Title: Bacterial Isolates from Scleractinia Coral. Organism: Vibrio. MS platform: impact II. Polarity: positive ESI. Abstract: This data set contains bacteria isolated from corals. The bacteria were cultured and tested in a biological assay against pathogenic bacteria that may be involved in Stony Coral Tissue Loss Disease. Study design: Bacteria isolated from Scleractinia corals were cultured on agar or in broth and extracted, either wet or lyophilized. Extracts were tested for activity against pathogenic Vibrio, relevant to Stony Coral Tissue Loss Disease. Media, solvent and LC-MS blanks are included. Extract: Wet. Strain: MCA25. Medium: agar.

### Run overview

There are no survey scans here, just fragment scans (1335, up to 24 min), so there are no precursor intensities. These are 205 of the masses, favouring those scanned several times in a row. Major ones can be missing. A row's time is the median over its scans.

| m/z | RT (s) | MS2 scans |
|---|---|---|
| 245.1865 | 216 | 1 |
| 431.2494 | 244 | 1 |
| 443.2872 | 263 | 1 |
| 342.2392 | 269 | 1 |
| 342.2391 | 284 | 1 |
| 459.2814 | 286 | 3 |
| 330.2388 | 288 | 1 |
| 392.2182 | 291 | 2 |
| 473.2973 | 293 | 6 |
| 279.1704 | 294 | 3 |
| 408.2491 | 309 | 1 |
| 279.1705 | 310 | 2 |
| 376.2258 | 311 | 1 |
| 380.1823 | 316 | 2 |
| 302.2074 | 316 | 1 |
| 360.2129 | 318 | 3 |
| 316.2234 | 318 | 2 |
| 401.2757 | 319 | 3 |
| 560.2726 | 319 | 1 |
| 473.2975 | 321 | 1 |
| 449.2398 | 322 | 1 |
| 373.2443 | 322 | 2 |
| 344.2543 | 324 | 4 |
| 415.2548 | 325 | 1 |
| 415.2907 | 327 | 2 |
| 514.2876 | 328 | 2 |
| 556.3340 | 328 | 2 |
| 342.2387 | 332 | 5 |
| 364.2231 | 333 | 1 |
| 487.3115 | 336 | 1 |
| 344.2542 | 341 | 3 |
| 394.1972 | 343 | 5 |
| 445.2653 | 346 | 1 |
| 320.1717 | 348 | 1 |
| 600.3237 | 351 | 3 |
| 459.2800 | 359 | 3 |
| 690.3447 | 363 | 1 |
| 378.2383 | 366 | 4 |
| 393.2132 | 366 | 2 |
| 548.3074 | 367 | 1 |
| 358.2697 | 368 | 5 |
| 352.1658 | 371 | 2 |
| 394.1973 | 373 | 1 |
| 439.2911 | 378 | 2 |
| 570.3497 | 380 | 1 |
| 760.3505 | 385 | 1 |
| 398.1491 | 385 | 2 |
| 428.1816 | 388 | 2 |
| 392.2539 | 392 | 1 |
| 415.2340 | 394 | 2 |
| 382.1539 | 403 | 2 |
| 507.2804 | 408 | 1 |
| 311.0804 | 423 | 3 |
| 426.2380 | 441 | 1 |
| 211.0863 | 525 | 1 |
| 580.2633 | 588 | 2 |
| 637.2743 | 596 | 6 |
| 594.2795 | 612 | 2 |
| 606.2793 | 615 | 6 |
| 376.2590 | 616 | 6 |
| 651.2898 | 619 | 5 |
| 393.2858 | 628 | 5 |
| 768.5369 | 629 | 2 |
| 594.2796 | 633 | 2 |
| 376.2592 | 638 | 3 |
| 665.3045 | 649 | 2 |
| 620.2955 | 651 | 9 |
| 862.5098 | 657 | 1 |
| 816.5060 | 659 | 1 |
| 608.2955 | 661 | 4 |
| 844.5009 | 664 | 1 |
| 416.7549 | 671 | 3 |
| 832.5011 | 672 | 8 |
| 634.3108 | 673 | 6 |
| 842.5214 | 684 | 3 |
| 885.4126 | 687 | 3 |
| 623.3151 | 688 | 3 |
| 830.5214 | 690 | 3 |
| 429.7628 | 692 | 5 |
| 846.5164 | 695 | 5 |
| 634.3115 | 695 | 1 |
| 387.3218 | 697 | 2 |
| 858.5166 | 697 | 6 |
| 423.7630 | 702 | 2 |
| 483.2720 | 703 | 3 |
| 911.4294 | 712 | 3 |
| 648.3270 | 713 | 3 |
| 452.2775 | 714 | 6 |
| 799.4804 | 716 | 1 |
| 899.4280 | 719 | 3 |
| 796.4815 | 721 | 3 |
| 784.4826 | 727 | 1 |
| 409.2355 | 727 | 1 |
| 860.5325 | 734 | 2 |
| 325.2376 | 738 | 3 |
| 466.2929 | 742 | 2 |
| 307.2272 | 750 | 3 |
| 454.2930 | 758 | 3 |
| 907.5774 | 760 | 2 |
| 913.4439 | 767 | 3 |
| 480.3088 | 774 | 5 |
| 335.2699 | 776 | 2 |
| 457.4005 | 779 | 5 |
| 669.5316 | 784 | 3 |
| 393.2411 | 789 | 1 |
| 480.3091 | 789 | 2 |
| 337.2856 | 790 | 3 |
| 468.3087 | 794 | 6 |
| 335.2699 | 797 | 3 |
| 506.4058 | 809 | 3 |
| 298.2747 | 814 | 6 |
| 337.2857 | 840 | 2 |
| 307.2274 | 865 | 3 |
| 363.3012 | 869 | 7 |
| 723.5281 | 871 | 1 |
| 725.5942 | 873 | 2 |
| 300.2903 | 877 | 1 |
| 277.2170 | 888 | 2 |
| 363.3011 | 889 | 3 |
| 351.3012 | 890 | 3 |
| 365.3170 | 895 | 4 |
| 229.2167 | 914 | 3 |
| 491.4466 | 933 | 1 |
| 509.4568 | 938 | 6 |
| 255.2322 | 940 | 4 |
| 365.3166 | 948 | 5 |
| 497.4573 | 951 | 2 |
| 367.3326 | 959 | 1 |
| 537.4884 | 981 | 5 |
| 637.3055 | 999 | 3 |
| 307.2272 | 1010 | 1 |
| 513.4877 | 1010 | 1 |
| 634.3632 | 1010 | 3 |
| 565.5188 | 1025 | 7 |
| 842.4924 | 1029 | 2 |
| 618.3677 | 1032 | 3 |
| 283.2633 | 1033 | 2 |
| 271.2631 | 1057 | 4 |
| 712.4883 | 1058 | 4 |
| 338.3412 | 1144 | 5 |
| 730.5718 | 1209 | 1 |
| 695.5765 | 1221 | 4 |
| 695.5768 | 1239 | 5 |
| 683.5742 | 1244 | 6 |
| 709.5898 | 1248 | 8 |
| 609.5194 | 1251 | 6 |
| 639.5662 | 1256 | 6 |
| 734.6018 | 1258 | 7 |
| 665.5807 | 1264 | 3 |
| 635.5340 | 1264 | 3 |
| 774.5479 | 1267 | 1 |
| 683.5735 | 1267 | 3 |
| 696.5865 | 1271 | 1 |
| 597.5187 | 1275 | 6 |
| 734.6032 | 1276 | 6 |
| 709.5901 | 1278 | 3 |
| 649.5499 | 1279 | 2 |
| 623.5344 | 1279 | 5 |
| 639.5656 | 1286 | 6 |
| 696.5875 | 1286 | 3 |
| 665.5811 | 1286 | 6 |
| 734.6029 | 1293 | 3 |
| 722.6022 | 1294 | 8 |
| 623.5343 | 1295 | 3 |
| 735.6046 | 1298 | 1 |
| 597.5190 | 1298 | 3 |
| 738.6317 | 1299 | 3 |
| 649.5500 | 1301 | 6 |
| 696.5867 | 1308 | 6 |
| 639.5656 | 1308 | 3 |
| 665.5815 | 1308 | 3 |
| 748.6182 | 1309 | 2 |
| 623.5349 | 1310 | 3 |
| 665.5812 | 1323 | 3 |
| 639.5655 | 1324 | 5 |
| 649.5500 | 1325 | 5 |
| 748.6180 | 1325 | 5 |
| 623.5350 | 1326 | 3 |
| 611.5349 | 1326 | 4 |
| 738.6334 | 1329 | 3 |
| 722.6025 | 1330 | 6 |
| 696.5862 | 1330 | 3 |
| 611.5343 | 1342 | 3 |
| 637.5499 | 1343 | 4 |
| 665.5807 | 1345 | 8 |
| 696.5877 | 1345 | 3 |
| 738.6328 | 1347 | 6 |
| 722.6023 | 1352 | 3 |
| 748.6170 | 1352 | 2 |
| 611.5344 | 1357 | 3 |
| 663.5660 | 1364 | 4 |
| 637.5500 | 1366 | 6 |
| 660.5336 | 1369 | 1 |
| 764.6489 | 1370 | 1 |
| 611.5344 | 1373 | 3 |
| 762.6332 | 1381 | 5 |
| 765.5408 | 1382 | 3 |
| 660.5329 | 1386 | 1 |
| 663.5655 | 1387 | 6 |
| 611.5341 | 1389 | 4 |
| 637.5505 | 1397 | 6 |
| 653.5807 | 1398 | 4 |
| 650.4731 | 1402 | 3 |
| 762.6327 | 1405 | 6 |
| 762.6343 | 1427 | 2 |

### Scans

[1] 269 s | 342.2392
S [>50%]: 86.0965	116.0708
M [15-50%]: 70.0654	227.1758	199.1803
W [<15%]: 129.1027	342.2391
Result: Tentatively Ile-Ile-Pro, CCC(C)C(N)C(=O)NC(C(=O)N1CCCC1C(=O)O)C(C)CC or a related isomer (C17H31N3O4, [M+H]+). (p = 0.53). Likely class: Carboxylic acids and derivatives.
Ranked candidates for C17H31N3O4 [M+H]+:
  Ile-Ile-Pro, CCC(C)C(N)C(=O)NC(C(=O)N1CCCC1C(=O)O)C(C)CC, p=0.25
  Ile-Leu-Pro, CCC(C)C(N)C(=O)NC(CC(C)C)C(=O)N1CCCC1C(=O)O, p=0.08
  Leu-Ile-Pro, CCC(C)C(NC(=O)C(N)CC(C)C)C(=O)N1CCCC1C(=O)O, p=0.05
  Leu-Leu-Pro, CC(C)CC(N)C(=O)NC(CC(C)C)C(=O)N1CCCC1C(=O)O, p=0.05
  other, p=0.57
Peak assignments:
  342.2391: C17H32N3O4+ (precursor)
  227.1758: C12H23N2O2+
  199.1803: C11H23N2O+
  129.1027: C6H13N2O+
  116.0708: C5H10NO2+
  86.0965: C5H12N+
  70.0654: C4H8N+

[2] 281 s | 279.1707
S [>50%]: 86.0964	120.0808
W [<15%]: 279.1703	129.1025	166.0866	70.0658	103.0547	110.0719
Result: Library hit: H-Leu-Phe-OH; C15H22N2O3; [M+H]+; CC(C)CC(N)C(=O)NC(Cc1ccccc1)C(=O)O. A positional isomer or stereoisomer could give the same spectrum. Belongs to Organic acids and derivatives > Carboxylic acids and derivatives.
Peak assignments:
  279.1703: C15H23N2O3+ (precursor)
  166.0866: C9H12NO2+
  129.1025: C6H13N2O+
  120.0808: C8H10N+
  86.0964: C5H12N+
  70.0658: C4H8N+

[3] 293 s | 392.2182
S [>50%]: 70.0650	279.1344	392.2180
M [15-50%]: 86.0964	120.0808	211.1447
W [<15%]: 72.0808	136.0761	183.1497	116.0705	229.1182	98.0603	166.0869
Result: Tentatively Ile-Pro-Tyr, CCC(C)C(N)C(=O)N1CCCC1C(=O)NC(Cc1ccc(O)cc1)C(=O)O or a related isomer (C20H29N3O5, [M+H]+). (p = 0.53). Likely class: Carboxylic acids and derivatives.
Ranked candidates for C20H29N3O5 [M+H]+:
  Ile-Pro-Tyr, CCC(C)C(N)C(=O)N1CCCC1C(=O)NC(Cc1ccc(O)cc1)C(=O)O, p=0.29
  Leu-Pro-Tyr, CC(C)CC(N)C(=O)N1CCCC1C(=O)NC(Cc1ccc(O)cc1)C(=O)O, p=0.15
  other, p=0.56
Peak assignments:
  392.2180: C20H30N3O5+ (precursor)
  279.1344: C14H19N2O4+
  229.1182: C10H17N2O4+
  211.1447: C11H19N2O2+
  183.1497: C10H19N2O+
  136.0761: C8H10NO+
  120.0808: C8H10N+
  116.0705: C5H10NO2+
  98.0603: C5H8NO+
  86.0964: C5H12N+
  72.0808: C4H10N+
  70.0650: C4H8N+

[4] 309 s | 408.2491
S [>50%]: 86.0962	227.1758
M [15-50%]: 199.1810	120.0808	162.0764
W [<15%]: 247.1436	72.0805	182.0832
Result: Tentatively Ile-Ile-Tyr, CCC(C)C(N)C(=O)NC(C(=O)NC(Cc1ccc(O)cc1)C(=O)O)C(C)CC or a related isomer (C21H33N3O5, [M+H]+). (p = 0.52). Likely class: Polypeptides.
Ranked candidates for C21H33N3O5 [M+H]+:
  Ile-Ile-Tyr, CCC(C)C(N)C(=O)NC(C(=O)NC(Cc1ccc(O)cc1)C(=O)O)C(C)CC, p=0.13
  Ile-Leu-Tyr, CCC(C)C(N)C(=O)NC(CC(C)C)C(=O)NC(Cc1ccc(O)cc1)C(=O)O, p=0.08
  Leu-Leu-Tyr, CC(C)CC(N)C(=O)NC(CC(C)C)C(=O)NC(Cc1ccc(O)cc1)C(=O)O, p=0.06
  Leu-Ile-Tyr, CCC(C)C(NC(=O)C(N)CC(C)C)C(=O)NC(Cc1ccc(O)cc1)C(=O)O, p=0.06
  other, p=0.67
Peak assignments:
  247.1436: C14H19N2O2+
  227.1758: C12H23N2O2+
  199.1810: C11H23N2O+
  162.0764: C6H12NO4+
  120.0808: C8H10N+
  86.0962: C5H12N+
  72.0805: C4H10N+

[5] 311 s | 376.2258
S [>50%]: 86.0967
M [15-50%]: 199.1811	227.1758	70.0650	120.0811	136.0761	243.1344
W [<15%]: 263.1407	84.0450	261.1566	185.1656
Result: Tentatively Leu-Ile-Met, CCC(C)C(NC(=O)C(N)CC(C)C)C(=O)NC(CCSC)C(=O)O or a related isomer (C17H33N3O4S, [M+H]+). (p = 0.52).
Peak assignments:
  243.1344: C11H19N2O4+
  227.1758: C12H23N2O2+
  199.1811: C11H23N2O+
  185.1656: C10H21N2O+
  136.0761: C8H10NO+
  120.0811: C8H10N+
  86.0967: C5H12N+
  84.0450: C4H6NO+
  70.0650: C4H8N+

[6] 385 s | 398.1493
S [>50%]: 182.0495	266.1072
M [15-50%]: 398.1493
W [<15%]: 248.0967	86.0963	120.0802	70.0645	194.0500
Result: [M+H]+ of C16H23N5O5S; best candidate, uncertain: 2-Methylthioribosyl-trans-zeatin, CSc1nc(NCC=C(C)CO)c2ncn(C3OC(CO)C(O)C3O)c2n1. (p = 0.69).
Ranked candidates for C16H23N5O5S [M+H]+:
  2-Methylthioribosyl-trans-zeatin, CSc1nc(NCC=C(C)CO)c2ncn(C3OC(CO)C(O)C3O)c2n1, p=0.69
  other, p=0.31
Peak assignments:
  398.1493: C16H24N5O5S+ (precursor)
  266.1072: C11H16N5OS+
  120.0802: C8H10N+
  86.0963: C5H12N+

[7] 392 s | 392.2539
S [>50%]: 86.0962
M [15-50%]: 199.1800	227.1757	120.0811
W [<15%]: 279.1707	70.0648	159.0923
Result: Tentatively Leu-Leu-Phe, CC(C)CC(N)C(=O)NC(CC(C)C)C(=O)NC(Cc1ccccc1)C(=O)O or a related isomer (C21H33N3O4, [M+H]+). (p = 0.52). Likely class: Polypeptides.
Ranked candidates for C21H33N3O4 [M+H]+:
  Leu-Leu-Phe, CC(C)CC(N)C(=O)NC(CC(C)C)C(=O)NC(Cc1ccccc1)C(=O)O, p=0.21
  Ile-Leu-Phe, CCC(C)C(N)C(=O)NC(CC(C)C)C(=O)NC(Cc1ccccc1)C(=O)O, p=0.05
  Leu-Ile-Phe, CCC(C)C(NC(=O)C(N)CC(C)C)C(=O)NC(Cc1ccccc1)C(=O)O, p=0.05
  Ile-Ile-Phe, CCC(C)C(N)C(=O)NC(C(=O)NC(Cc1ccccc1)C(=O)O)C(C)CC, p=0.04
  other, p=0.65
Peak assignments:
  279.1707: C15H23N2O3+
  227.1757: C12H23N2O2+
  199.1800: C11H23N2O+
  159.0923: C10H11N2+
  120.0811: C8H10N+
  86.0962: C5H12N+
  70.0648: C4H8N+

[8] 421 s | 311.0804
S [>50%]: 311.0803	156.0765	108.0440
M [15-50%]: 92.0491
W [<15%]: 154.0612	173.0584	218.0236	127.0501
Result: Sulfadimethoxine, C12H14N4O4S, [M+H]+, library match (level 2). SMILES COc1cc(NS(=O)(=O)c2ccc(N)cc2)nc(OC)n1. Class: Benzene and substituted derivatives.
Peak assignments:
  311.0803: C12H15N4O4S+ (precursor)
  218.0236: C6H8N3O4S+
  156.0765: C6H10N3O2+
  154.0612: C6H8N3O2+
  127.0501: C5H7N2O2+
  108.0440: C6H6NO+
  92.0491: C6H6N+

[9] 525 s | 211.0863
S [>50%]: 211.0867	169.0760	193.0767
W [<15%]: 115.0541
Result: [M+H]+ of C13H10N2O, probably 1-acetyl beta carboline, CC(=O)c1nccc2c1[nH]c1ccccc12. (p = 0.74).
Ranked candidates for C13H10N2O [M+H]+:
  1-acetyl beta carboline, CC(=O)c1nccc2c1[nH]c1ccccc12, p=0.74
  1-(3H-benzo[e]benzimidazol-2-yl)ethanone, CC(=O)c1nc2c(ccc3ccccc32)[nH]1, p=0.05
  other, p=0.21
Peak assignments:
  211.0867: C13H11N2O+ (precursor)
  193.0767: C13H9N2+
  169.0760: C11H9N2+
  115.0541: C9H7+

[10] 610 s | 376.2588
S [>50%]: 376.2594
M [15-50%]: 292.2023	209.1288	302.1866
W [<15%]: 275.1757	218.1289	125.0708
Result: [M+H]+ of C21H33N3O3; best candidate, uncertain: CC(C)(C)C(=O)Nc1cc(NC(=O)C(C)(C)C)cc(NC(=O)C(C)(C)C)c1. (p = 0.68). Likely class: Benzene and substituted derivatives.
Ranked candidates for C21H33N3O3 [M+H]+:
  CC(C)(C)C(=O)Nc1cc(NC(=O)C(C)(C)C)cc(NC(=O)C(C)(C)C)c1, p=0.68
  other, p=0.32
Peak assignments:
  376.2594: C21H34N3O3+ (precursor)
  302.1866: C17H24N3O2+
  292.2023: C16H26N3O2+
  275.1757: C16H23N2O2+
  218.1289: C12H16N3O+
  209.1288: C11H17N2O2+
  125.0708: C6H9N2O+

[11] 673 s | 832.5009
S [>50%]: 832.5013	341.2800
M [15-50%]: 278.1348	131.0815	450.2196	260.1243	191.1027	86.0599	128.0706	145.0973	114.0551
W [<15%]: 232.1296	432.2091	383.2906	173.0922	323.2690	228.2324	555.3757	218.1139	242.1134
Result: [M+H]+ of C38H69N7O13; probably CCCCCCCCCCCCCC(=O)NC(CCCN(O)C(C)=O)C(=O)NC(CCCN(O)C(C)=O)C(=O)NC(CO)C(=O)NC(CCCN(O)C(C)=O)C(=O)O or a near isomer. (p = 0.77). Likely class: Carboxylic acids and derivatives.
Peak assignments:
  832.5013: C38H70N7O13+ (precursor)
  341.2800: C19H37N2O3+
  323.2690: C19H35N2O2+
  228.2324: C14H30NO+
  191.1027: C7H15N2O4+
  173.0922: C7H13N2O3+
  145.0973: C6H13N2O2+
  131.0815: C5H11N2O2+
  128.0706: C6H10NO2+
  114.0551: C5H8NO2+
  86.0599: C4H8NO+

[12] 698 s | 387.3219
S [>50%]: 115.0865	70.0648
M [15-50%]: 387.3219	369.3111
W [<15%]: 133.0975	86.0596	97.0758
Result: Tentatively 3-hydroxyhexadecanoyl ornithine, CCCCCCCCCCCCCC(O)CC(=O)NC(CCCN)C(=O)O or a related isomer (C21H42N2O4, [M+H]+). (p = 0.55). Likely class: Carboxylic acids and derivatives.
Peak assignments:
  387.3219: C21H43N2O4+ (precursor)
  369.3111: C21H41N2O3+
  133.0975: C5H13N2O2+
  115.0865: C5H11N2O+
  97.0758: C5H9N2+
  86.0596: C4H8NO+
  70.0648: C4H8N+

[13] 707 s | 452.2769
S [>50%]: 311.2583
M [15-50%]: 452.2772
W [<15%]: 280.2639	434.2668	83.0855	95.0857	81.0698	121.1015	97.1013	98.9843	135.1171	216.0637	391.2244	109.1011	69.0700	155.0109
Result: Fragments are those of a lysophosphatidylethanolamine. Mass fits LPE 16:1, C21H42NO7P, as [M+H]+. The chain is known only by its carbons and double bonds.
Peak assignments:
  452.2772: C21H43NO7P+ (precursor)
  434.2668: C21H41NO6P+
  391.2244: C19H36O6P+
  311.2583: C19H35O3+
  280.2639: C18H34NO+
  216.0637: C5H15NO6P+
  135.1171: C10H15+
  121.1015: C9H13+
  98.9843: H4O4P+
  97.1013: C7H13+
  95.0857: C7H11+
  83.0855: C6H11+
  81.0698: C6H9+

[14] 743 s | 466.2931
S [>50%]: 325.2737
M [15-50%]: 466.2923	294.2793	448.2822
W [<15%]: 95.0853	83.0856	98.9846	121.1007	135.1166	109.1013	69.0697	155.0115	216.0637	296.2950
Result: Level 3: LPE 17:1 | C22H44NO7P | [M+H]+. The chain is known only by its carbons and double bonds.
Peak assignments:
  466.2923: C22H45NO7P+ (precursor)
  448.2822: C22H43NO6P+
  325.2737: C20H37O3+
  294.2793: C19H36NO+
  216.0637: C5H15NO6P+
  155.0115: C3H8O5P+
  135.1166: C10H15+
  121.1007: C9H13+
  109.1013: C8H13+
  98.9846: H4O4P+
  95.0853: C7H11+
  83.0856: C6H11+
  69.0697: C5H9+

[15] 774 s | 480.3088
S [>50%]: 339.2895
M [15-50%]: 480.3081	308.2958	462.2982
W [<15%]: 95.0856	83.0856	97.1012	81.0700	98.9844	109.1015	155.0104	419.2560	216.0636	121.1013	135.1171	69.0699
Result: Lipid: LPE 18:1 (C23H46NO7P, [M+H]+). Double-bond position and branching are not determined.
Peak assignments:
  480.3081: C23H47NO7P+ (precursor)
  462.2982: C23H45NO6P+
  419.2560: C21H40O6P+
  339.2895: C21H39O3+
  308.2958: C20H38NO+
  216.0636: C5H15NO6P+
  155.0104: C3H8O5P+
  121.1013: C9H13+
  109.1015: C8H13+
  98.9844: H4O4P+
  97.1012: C7H13+
  95.0856: C7H11+
  83.0856: C6H11+
  81.0700: C6H9+

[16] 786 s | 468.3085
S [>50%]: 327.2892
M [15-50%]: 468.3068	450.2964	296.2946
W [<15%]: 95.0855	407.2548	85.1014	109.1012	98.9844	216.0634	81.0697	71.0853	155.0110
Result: Fragments are those of a lysophosphatidylethanolamine. Mass fits LPE 17:0, C22H46NO7P, as [M+H]+. Branching and the place of the chain on the backbone are not determined.
Peak assignments:
  468.3068: C22H47NO7P+ (precursor)
  450.2964: C22H45NO6P+
  407.2548: C20H40O6P+
  327.2892: C20H39O3+
  296.2946: C19H38NO+
  216.0634: C5H15NO6P+
  109.1012: C8H13+
  98.9844: H4O4P+
  95.0855: C7H11+
  85.1014: C6H13+
  81.0697: C6H9+

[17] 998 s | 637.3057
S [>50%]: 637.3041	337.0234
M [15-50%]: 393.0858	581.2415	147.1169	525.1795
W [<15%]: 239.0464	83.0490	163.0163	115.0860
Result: [M+H]+ of C33H50O8P2; best candidate, uncertain: CC(C)(C)c1ccc(OP2(=O)OCC3(CO2)COP(=O)(Oc2ccc(C(C)(C)C)cc2C(C)(C)C)OC3)c(C(C)(C)C)c1. (p = 0.63).
Ranked candidates for C33H50O8P2 [M+H]+:
  CC(C)(C)c1ccc(OP2(=O)OCC3(CO2)COP(=O)(Oc2ccc(C(C)(C)C)cc2C(C)(C)C)OC3)c(C(C)(C)C)c1, p=0.63
  other, p=0.37
Peak assignments:
  637.3041: C33H51O8P2+ (precursor)
  581.2415: C29H43O8P2+
  525.1795: C25H35O8P2+
  393.0858: C15H23O8P2+
  337.0234: C11H15O8P2+
  239.0464: C11H12O4P+
  163.0163: C5H8O4P+
  147.1169: C11H15+
  83.0490: C5H7O+

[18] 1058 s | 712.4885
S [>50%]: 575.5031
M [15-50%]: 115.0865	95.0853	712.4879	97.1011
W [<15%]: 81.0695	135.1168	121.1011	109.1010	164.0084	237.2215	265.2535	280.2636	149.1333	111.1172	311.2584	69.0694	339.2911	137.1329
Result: Probably PE 32:1, C37H72NO8P, as [M+Na]+. This ion alone may not settle the call. (p = 0.89).
Peak assignments:
  712.4879: C37H72NNaO8P+ (precursor)
  575.5031: C35H68NaO4+
  339.2911: C21H39O3+
  311.2584: C19H35O3+
  280.2636: C18H34NO+
  265.2535: C18H33O+
  237.2215: C16H29O+
  164.0084: C2H8NNaO4P+
  149.1333: C11H17+
  137.1329: C10H17+
  135.1168: C10H15+
  121.1011: C9H13+
  111.1172: C8H15+
  109.1010: C8H13+
  97.1011: C7H13+
  95.0853: C7H11+
  81.0695: C6H9+
  69.0694: C5H9+

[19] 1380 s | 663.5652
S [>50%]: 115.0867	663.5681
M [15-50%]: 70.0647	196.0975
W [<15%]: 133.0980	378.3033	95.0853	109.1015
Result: Tentatively CCCCCCCC=CCCCCCCCC(=O)OC(C=CCCCCCCCC)CCCCCCC(=O)NC(CCCN)C(=O)O or a related isomer (C40H74N2O5, [M+H]+). (p = 0.52).
Ranked candidates for C40H74N2O5 [M+H]+:
  CCCCCCCC=CCCCCCCCC(=O)OC(C=CCCCCCCCC)CCCCCCC(=O)NC(CCCN)C(=O)O, p=0.09
  CCCCCC=CCC=CCCCCCCCC(=O)OC(CCCCCCCC)CCCCCCCC(=O)NC(CCCN)C(=O)O, p=0.07
  CCCCC=CCC=CC(CCCCCCC(=O)NC(CCCN)C(=O)O)OC(=O)CCCCCCCCCCCCCCCCC, p=0.06
  CCCCCC=CCC=CCCCCCCCCCC(=O)OC(CCCCCCC)CCCCCCC(=O)NC(CCCN)C(=O)O, p=0.06
  CCCCCCC=CCC=CCCCCCCCC(=O)OC(CCCCCCCC)CCCCCCC(=O)NC(CCCN)C(=O)O, p=0.05
  other, p=0.67
Peak assignments:
  663.5681: C40H75N2O5+ (precursor)
  196.0975: C10H14NO3+
  133.0980: C5H13N2O2+
  115.0867: C5H11N2O+
  95.0853: C7H11+
  70.0647: C4H8N+

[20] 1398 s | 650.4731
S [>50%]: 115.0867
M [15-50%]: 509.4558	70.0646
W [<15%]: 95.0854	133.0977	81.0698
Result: Fragments are those of a phosphatidylethanolamine. Mass fits PE 29:0, C34H68NO8P, as [M+H]+.
Peak assignments:
  509.4558: C32H61O4+
  95.0854: C7H11+
  81.0698: C6H9+
  70.0646: C4H8N+

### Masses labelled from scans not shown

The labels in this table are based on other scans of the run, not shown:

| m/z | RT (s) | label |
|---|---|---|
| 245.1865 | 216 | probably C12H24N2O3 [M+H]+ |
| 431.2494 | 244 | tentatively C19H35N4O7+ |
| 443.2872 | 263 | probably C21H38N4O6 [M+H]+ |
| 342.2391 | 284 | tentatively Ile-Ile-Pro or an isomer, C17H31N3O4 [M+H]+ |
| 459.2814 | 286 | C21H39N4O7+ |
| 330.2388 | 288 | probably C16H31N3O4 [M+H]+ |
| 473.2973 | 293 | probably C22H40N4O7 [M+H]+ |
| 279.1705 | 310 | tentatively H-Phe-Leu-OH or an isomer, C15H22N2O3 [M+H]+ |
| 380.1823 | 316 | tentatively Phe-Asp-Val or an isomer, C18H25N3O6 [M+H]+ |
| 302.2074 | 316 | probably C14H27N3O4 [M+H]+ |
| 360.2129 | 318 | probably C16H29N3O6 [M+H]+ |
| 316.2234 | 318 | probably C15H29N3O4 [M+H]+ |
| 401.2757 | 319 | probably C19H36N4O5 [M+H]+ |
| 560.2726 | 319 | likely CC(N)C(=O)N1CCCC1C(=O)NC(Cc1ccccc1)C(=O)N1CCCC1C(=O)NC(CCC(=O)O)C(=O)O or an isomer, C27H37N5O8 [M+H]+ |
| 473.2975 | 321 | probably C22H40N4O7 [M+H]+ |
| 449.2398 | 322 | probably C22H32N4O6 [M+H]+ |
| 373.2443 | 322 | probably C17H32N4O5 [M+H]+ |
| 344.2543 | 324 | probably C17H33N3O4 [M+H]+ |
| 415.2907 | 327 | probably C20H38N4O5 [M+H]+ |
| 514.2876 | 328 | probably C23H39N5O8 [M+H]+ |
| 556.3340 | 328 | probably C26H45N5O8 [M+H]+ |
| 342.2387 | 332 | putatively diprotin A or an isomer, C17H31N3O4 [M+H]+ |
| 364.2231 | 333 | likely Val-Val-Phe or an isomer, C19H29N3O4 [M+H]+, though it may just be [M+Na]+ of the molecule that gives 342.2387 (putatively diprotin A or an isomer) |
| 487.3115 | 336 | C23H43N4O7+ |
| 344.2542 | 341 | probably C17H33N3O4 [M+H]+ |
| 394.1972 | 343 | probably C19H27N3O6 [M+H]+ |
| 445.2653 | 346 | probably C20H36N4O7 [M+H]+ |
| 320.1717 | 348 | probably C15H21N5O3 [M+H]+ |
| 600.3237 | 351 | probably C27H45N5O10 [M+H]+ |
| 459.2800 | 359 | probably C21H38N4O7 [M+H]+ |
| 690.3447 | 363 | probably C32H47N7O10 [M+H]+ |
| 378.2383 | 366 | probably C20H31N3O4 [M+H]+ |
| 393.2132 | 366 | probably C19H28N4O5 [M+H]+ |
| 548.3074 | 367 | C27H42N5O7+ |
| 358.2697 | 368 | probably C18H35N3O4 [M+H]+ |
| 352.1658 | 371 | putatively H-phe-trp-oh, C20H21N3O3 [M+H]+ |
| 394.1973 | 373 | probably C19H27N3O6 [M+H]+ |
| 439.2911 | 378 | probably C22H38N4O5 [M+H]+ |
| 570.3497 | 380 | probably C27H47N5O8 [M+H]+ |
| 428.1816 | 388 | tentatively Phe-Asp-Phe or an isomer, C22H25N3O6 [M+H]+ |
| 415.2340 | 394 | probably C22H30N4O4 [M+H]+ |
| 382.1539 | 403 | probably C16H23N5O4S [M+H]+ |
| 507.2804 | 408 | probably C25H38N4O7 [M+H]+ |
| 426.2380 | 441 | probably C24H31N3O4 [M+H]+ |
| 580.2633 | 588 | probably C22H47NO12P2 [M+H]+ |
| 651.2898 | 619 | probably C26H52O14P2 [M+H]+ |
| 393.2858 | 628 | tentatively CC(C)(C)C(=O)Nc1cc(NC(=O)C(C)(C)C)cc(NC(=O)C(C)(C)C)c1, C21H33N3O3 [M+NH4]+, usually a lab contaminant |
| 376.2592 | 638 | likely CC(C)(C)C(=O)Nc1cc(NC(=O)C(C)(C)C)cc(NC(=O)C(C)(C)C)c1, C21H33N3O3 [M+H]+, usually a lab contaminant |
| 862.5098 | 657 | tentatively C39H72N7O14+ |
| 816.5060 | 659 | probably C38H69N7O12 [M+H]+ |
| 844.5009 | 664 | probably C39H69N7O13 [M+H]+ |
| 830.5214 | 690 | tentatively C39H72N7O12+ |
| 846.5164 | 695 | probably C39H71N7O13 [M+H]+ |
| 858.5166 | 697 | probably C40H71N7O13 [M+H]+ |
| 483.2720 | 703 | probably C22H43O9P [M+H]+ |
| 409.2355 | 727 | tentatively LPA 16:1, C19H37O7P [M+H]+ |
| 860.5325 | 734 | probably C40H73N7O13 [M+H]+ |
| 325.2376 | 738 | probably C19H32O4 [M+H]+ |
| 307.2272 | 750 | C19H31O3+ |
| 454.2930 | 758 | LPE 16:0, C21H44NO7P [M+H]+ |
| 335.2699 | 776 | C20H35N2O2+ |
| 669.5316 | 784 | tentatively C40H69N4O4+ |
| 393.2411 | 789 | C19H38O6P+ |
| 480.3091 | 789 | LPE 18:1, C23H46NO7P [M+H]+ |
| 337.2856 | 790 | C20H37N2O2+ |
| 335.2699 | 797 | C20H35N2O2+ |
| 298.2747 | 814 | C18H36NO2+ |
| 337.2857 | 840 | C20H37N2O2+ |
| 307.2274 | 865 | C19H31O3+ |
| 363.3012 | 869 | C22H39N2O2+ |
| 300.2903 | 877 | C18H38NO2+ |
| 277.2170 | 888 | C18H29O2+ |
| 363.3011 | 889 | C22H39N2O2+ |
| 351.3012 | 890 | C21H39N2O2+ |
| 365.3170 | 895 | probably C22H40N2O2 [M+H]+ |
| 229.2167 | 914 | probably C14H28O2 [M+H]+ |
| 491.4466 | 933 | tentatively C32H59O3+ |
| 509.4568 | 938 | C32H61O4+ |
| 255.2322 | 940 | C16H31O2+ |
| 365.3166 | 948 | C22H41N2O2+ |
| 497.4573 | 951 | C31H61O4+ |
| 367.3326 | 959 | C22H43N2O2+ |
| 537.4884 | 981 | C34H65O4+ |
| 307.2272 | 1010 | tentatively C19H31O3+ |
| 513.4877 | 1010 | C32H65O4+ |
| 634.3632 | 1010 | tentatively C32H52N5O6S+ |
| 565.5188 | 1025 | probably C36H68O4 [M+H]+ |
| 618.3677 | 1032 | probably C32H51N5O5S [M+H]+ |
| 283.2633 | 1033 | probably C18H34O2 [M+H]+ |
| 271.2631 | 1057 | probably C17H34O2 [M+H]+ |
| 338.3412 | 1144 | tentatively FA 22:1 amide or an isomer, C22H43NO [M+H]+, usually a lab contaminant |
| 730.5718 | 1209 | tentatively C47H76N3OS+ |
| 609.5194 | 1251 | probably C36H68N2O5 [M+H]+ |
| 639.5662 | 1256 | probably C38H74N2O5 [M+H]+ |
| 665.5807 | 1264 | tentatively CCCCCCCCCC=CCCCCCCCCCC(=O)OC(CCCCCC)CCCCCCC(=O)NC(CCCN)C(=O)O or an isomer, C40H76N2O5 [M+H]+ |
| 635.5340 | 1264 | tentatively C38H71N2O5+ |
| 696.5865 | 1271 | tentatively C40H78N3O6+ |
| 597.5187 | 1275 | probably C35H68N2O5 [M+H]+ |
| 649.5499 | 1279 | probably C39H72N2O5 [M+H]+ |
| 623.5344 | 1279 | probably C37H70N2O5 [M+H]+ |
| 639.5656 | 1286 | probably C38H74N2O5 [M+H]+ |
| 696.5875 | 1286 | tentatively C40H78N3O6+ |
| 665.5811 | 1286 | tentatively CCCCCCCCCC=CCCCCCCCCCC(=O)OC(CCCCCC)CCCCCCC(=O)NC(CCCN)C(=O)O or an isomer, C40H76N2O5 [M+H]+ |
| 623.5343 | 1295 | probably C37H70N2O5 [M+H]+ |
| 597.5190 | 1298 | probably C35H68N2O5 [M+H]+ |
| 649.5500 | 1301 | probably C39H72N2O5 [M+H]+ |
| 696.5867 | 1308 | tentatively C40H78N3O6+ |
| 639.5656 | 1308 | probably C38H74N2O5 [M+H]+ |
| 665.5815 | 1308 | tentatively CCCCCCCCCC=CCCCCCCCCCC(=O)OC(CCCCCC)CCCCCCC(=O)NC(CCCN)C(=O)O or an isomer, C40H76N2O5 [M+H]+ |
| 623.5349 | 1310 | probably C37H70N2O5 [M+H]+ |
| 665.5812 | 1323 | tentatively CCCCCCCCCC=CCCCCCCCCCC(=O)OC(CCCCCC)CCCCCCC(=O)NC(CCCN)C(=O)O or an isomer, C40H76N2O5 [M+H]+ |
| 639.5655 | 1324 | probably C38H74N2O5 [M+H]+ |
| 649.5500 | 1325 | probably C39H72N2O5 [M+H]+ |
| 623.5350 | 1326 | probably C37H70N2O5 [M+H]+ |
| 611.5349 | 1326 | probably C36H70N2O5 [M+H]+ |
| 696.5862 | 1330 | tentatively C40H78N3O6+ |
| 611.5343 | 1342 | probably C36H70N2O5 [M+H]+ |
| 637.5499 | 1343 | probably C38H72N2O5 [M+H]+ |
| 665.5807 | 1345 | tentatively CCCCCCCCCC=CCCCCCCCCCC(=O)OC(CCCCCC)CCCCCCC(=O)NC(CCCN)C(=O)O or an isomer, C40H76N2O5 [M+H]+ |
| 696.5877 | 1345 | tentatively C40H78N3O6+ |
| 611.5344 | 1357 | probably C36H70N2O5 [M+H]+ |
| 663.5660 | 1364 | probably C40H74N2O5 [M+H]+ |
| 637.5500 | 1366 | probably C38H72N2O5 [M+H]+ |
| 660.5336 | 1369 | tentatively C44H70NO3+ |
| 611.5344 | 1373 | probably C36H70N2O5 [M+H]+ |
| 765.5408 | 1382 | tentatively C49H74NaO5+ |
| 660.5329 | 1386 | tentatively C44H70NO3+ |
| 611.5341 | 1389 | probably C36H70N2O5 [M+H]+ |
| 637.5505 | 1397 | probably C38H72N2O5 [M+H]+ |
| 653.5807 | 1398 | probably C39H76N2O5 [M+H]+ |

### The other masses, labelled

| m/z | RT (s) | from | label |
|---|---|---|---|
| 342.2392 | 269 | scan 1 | tentatively Ile-Ile-Pro or an isomer, C17H31N3O4 [M+H]+ |
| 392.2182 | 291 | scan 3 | tentatively Ile-Pro-Tyr or an isomer, C20H29N3O5 [M+H]+ |
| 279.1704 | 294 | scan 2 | putatively H-Leu-Phe-OH or an isomer, C15H22N2O3 [M+H]+ |
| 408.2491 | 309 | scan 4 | tentatively Ile-Ile-Tyr or an isomer, C21H33N3O5 [M+H]+ |
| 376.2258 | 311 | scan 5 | tentatively Leu-Ile-Met or an isomer, C17H33N3O4S [M+H]+ |
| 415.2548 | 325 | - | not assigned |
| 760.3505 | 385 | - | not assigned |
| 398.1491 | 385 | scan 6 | tentatively 2-Methylthioribosyl-trans-zeatin, C16H23N5O5S [M+H]+ |
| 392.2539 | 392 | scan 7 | tentatively Leu-Leu-Phe or an isomer, C21H33N3O4 [M+H]+ |
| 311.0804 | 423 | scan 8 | putatively Sulfadimethoxine, C12H14N4O4S [M+H]+, often an added standard |
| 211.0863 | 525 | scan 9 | likely 1-acetyl beta carboline, C13H10N2O [M+H]+ |
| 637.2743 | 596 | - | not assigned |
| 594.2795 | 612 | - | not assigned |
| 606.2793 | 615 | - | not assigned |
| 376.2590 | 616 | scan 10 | tentatively CC(C)(C)C(=O)Nc1cc(NC(=O)C(C)(C)C)cc(NC(=O)C(C)(C)C)c1, C21H33N3O3 [M+H]+, usually a lab contaminant |
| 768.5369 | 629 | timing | probably [2M+NH4]+ of the molecule that gives 393.2858 (C21H33N3O3), usually a lab contaminant |
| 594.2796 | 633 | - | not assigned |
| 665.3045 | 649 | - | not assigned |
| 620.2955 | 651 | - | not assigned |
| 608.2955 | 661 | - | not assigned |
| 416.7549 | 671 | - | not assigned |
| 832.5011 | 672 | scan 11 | likely CCCCCCCCCCCCCC(=O)NC(CCCN(O)C(C)=O)C(=O)NC(CCCN(O)C(C)=O)C(=O)NC(CO)C(=O)NC(CCCN(O)C(C)=O)C(=O)O or an isomer, C38H69N7O13 [M+H]+ |
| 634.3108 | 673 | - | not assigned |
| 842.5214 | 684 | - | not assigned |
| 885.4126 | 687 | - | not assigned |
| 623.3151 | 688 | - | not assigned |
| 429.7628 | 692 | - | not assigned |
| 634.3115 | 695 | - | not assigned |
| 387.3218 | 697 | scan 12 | tentatively 3-hydroxyhexadecanoyl ornithine or an isomer, C21H42N2O4 [M+H]+ |
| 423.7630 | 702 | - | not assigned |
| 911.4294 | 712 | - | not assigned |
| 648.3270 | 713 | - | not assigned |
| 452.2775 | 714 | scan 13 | LPE 16:1, C21H42NO7P [M+H]+ |
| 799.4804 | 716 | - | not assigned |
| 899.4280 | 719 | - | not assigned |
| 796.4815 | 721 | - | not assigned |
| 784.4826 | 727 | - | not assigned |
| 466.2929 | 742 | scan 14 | LPE 17:1, C22H44NO7P [M+H]+ |
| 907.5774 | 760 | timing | probably [2M+H]+ of the molecule that gives 454.2930 (LPE 16:0) |
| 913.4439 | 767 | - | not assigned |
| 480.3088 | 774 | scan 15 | LPE 18:1, C23H46NO7P [M+H]+ |
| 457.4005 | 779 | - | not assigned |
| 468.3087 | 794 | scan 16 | LPE 17:0, C22H46NO7P [M+H]+ |
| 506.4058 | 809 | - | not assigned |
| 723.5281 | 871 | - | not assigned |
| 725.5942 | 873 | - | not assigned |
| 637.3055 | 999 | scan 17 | tentatively CC(C)(C)c1ccc(OP2(=O)OCC3(CO2)COP(=O)(Oc2ccc(C(C)(C)C)cc2C(C)(C)C)OC3)c(C(C)(C)C)c1, C33H50O8P2 [M+H]+, usually a lab contaminant |
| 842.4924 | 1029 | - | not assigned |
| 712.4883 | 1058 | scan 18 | likely PE 32:1, C37H72NO8P [M+Na]+ |
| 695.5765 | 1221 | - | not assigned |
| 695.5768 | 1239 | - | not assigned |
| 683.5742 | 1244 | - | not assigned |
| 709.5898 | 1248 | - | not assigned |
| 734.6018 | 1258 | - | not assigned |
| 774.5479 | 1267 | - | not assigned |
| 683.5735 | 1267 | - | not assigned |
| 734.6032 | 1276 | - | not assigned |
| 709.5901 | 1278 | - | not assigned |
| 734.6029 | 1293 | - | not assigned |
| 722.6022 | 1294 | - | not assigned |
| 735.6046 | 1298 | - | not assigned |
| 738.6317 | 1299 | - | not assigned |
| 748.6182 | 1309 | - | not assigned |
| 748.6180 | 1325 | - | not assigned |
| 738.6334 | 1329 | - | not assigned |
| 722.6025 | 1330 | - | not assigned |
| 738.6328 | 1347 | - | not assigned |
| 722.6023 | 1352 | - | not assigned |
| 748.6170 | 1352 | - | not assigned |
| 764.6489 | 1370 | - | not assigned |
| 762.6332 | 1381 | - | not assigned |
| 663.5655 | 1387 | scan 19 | tentatively CCCCCCCC=CCCCCCCCC(=O)OC(C=CCCCCCCCC)CCCCCCC(=O)NC(CCCN)C(=O)O or an isomer, C40H74N2O5 [M+H]+ |
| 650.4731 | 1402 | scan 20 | PE 29:0, C34H68NO8P [M+H]+ |
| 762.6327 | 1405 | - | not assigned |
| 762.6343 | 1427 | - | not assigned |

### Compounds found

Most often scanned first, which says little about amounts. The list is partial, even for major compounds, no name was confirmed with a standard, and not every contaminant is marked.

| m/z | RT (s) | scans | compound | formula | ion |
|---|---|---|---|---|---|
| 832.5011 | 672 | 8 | likely CCCCCCCCCCCCCC(=O)NC(CCCN(O)C(C)=O)C(=O)NC(CCCN(O)C(C)=O)C(=O)NC(CO)C(=O)NC(CCCN(O)C(C)=O)C(=O)O or an isomer | C38H69N7O13 | [M+H]+ |
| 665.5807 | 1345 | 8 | tentatively CCCCCCCCCC=CCCCCCCCCCC(=O)OC(CCCCCC)CCCCCCC(=O)NC(CCCN)C(=O)O or an isomer | C40H76N2O5 | [M+H]+ |
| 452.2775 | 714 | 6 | LPE 16:1 | C21H42NO7P | [M+H]+ |
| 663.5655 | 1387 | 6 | tentatively CCCCCCCC=CCCCCCCCC(=O)OC(C=CCCCCCCCC)CCCCCCC(=O)NC(CCCN)C(=O)O or an isomer | C40H74N2O5 | [M+H]+ |
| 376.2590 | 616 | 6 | tentatively CC(C)(C)C(=O)Nc1cc(NC(=O)C(C)(C)C)cc(NC(=O)C(C)(C)C)c1, usually a lab contaminant | C21H33N3O3 | [M+H]+ |
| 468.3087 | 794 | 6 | LPE 17:0 | C22H46NO7P | [M+H]+ |
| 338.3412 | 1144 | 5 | tentatively FA 22:1 amide or an isomer, usually a lab contaminant | C22H43NO | [M+H]+ |
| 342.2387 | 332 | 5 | putatively diprotin A or an isomer | C17H31N3O4 | [M+H]+ |
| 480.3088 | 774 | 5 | LPE 18:1 | C23H46NO7P | [M+H]+ |
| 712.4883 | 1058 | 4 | likely PE 32:1 | C37H72NO8P | [M+Na]+ |
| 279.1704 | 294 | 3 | putatively H-Leu-Phe-OH or an isomer | C15H22N2O3 | [M+H]+ |
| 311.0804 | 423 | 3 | putatively Sulfadimethoxine, often an added standard | C12H14N4O4S | [M+H]+ |
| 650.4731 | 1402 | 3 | PE 29:0 | C34H68NO8P | [M+H]+ |
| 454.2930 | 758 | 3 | LPE 16:0 | C21H44NO7P | [M+H]+ |
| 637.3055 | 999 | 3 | tentatively CC(C)(C)c1ccc(OP2(=O)OCC3(CO2)COP(=O)(Oc2ccc(C(C)(C)C)cc2C(C)(C)C)OC3)c(C(C)(C)C)c1, usually a lab contaminant | C33H50O8P2 | [M+H]+ |
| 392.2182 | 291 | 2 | tentatively Ile-Pro-Tyr or an isomer | C20H29N3O5 | [M+H]+ |
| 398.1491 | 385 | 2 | tentatively 2-Methylthioribosyl-trans-zeatin | C16H23N5O5S | [M+H]+ |
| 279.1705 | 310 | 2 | tentatively H-Phe-Leu-OH or an isomer | C15H22N2O3 | [M+H]+ |
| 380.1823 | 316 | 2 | tentatively Phe-Asp-Val or an isomer | C18H25N3O6 | [M+H]+ |
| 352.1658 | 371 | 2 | putatively H-phe-trp-oh | C20H21N3O3 | [M+H]+ |
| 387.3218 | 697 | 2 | tentatively 3-hydroxyhexadecanoyl ornithine or an isomer | C21H42N2O4 | [M+H]+ |
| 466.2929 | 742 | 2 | LPE 17:1 | C22H44NO7P | [M+H]+ |
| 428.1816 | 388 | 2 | tentatively Phe-Asp-Phe or an isomer | C22H25N3O6 | [M+H]+ |
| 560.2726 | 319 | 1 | likely CC(N)C(=O)N1CCCC1C(=O)NC(Cc1ccccc1)C(=O)N1CCCC1C(=O)NC(CCC(=O)O)C(=O)O or an isomer | C27H37N5O8 | [M+H]+ |
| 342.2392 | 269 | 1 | tentatively Ile-Ile-Pro or an isomer | C17H31N3O4 | [M+H]+ |
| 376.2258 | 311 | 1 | tentatively Leu-Ile-Met or an isomer | C17H33N3O4S | [M+H]+ |
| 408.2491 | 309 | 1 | tentatively Ile-Ile-Tyr or an isomer | C21H33N3O5 | [M+H]+ |
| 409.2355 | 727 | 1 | tentatively LPA 16:1 | C19H37O7P | [M+H]+ |
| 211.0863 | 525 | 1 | likely 1-acetyl beta carboline | C13H10N2O | [M+H]+ |
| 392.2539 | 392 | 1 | tentatively Leu-Leu-Phe or an isomer | C21H33N3O4 | [M+H]+ |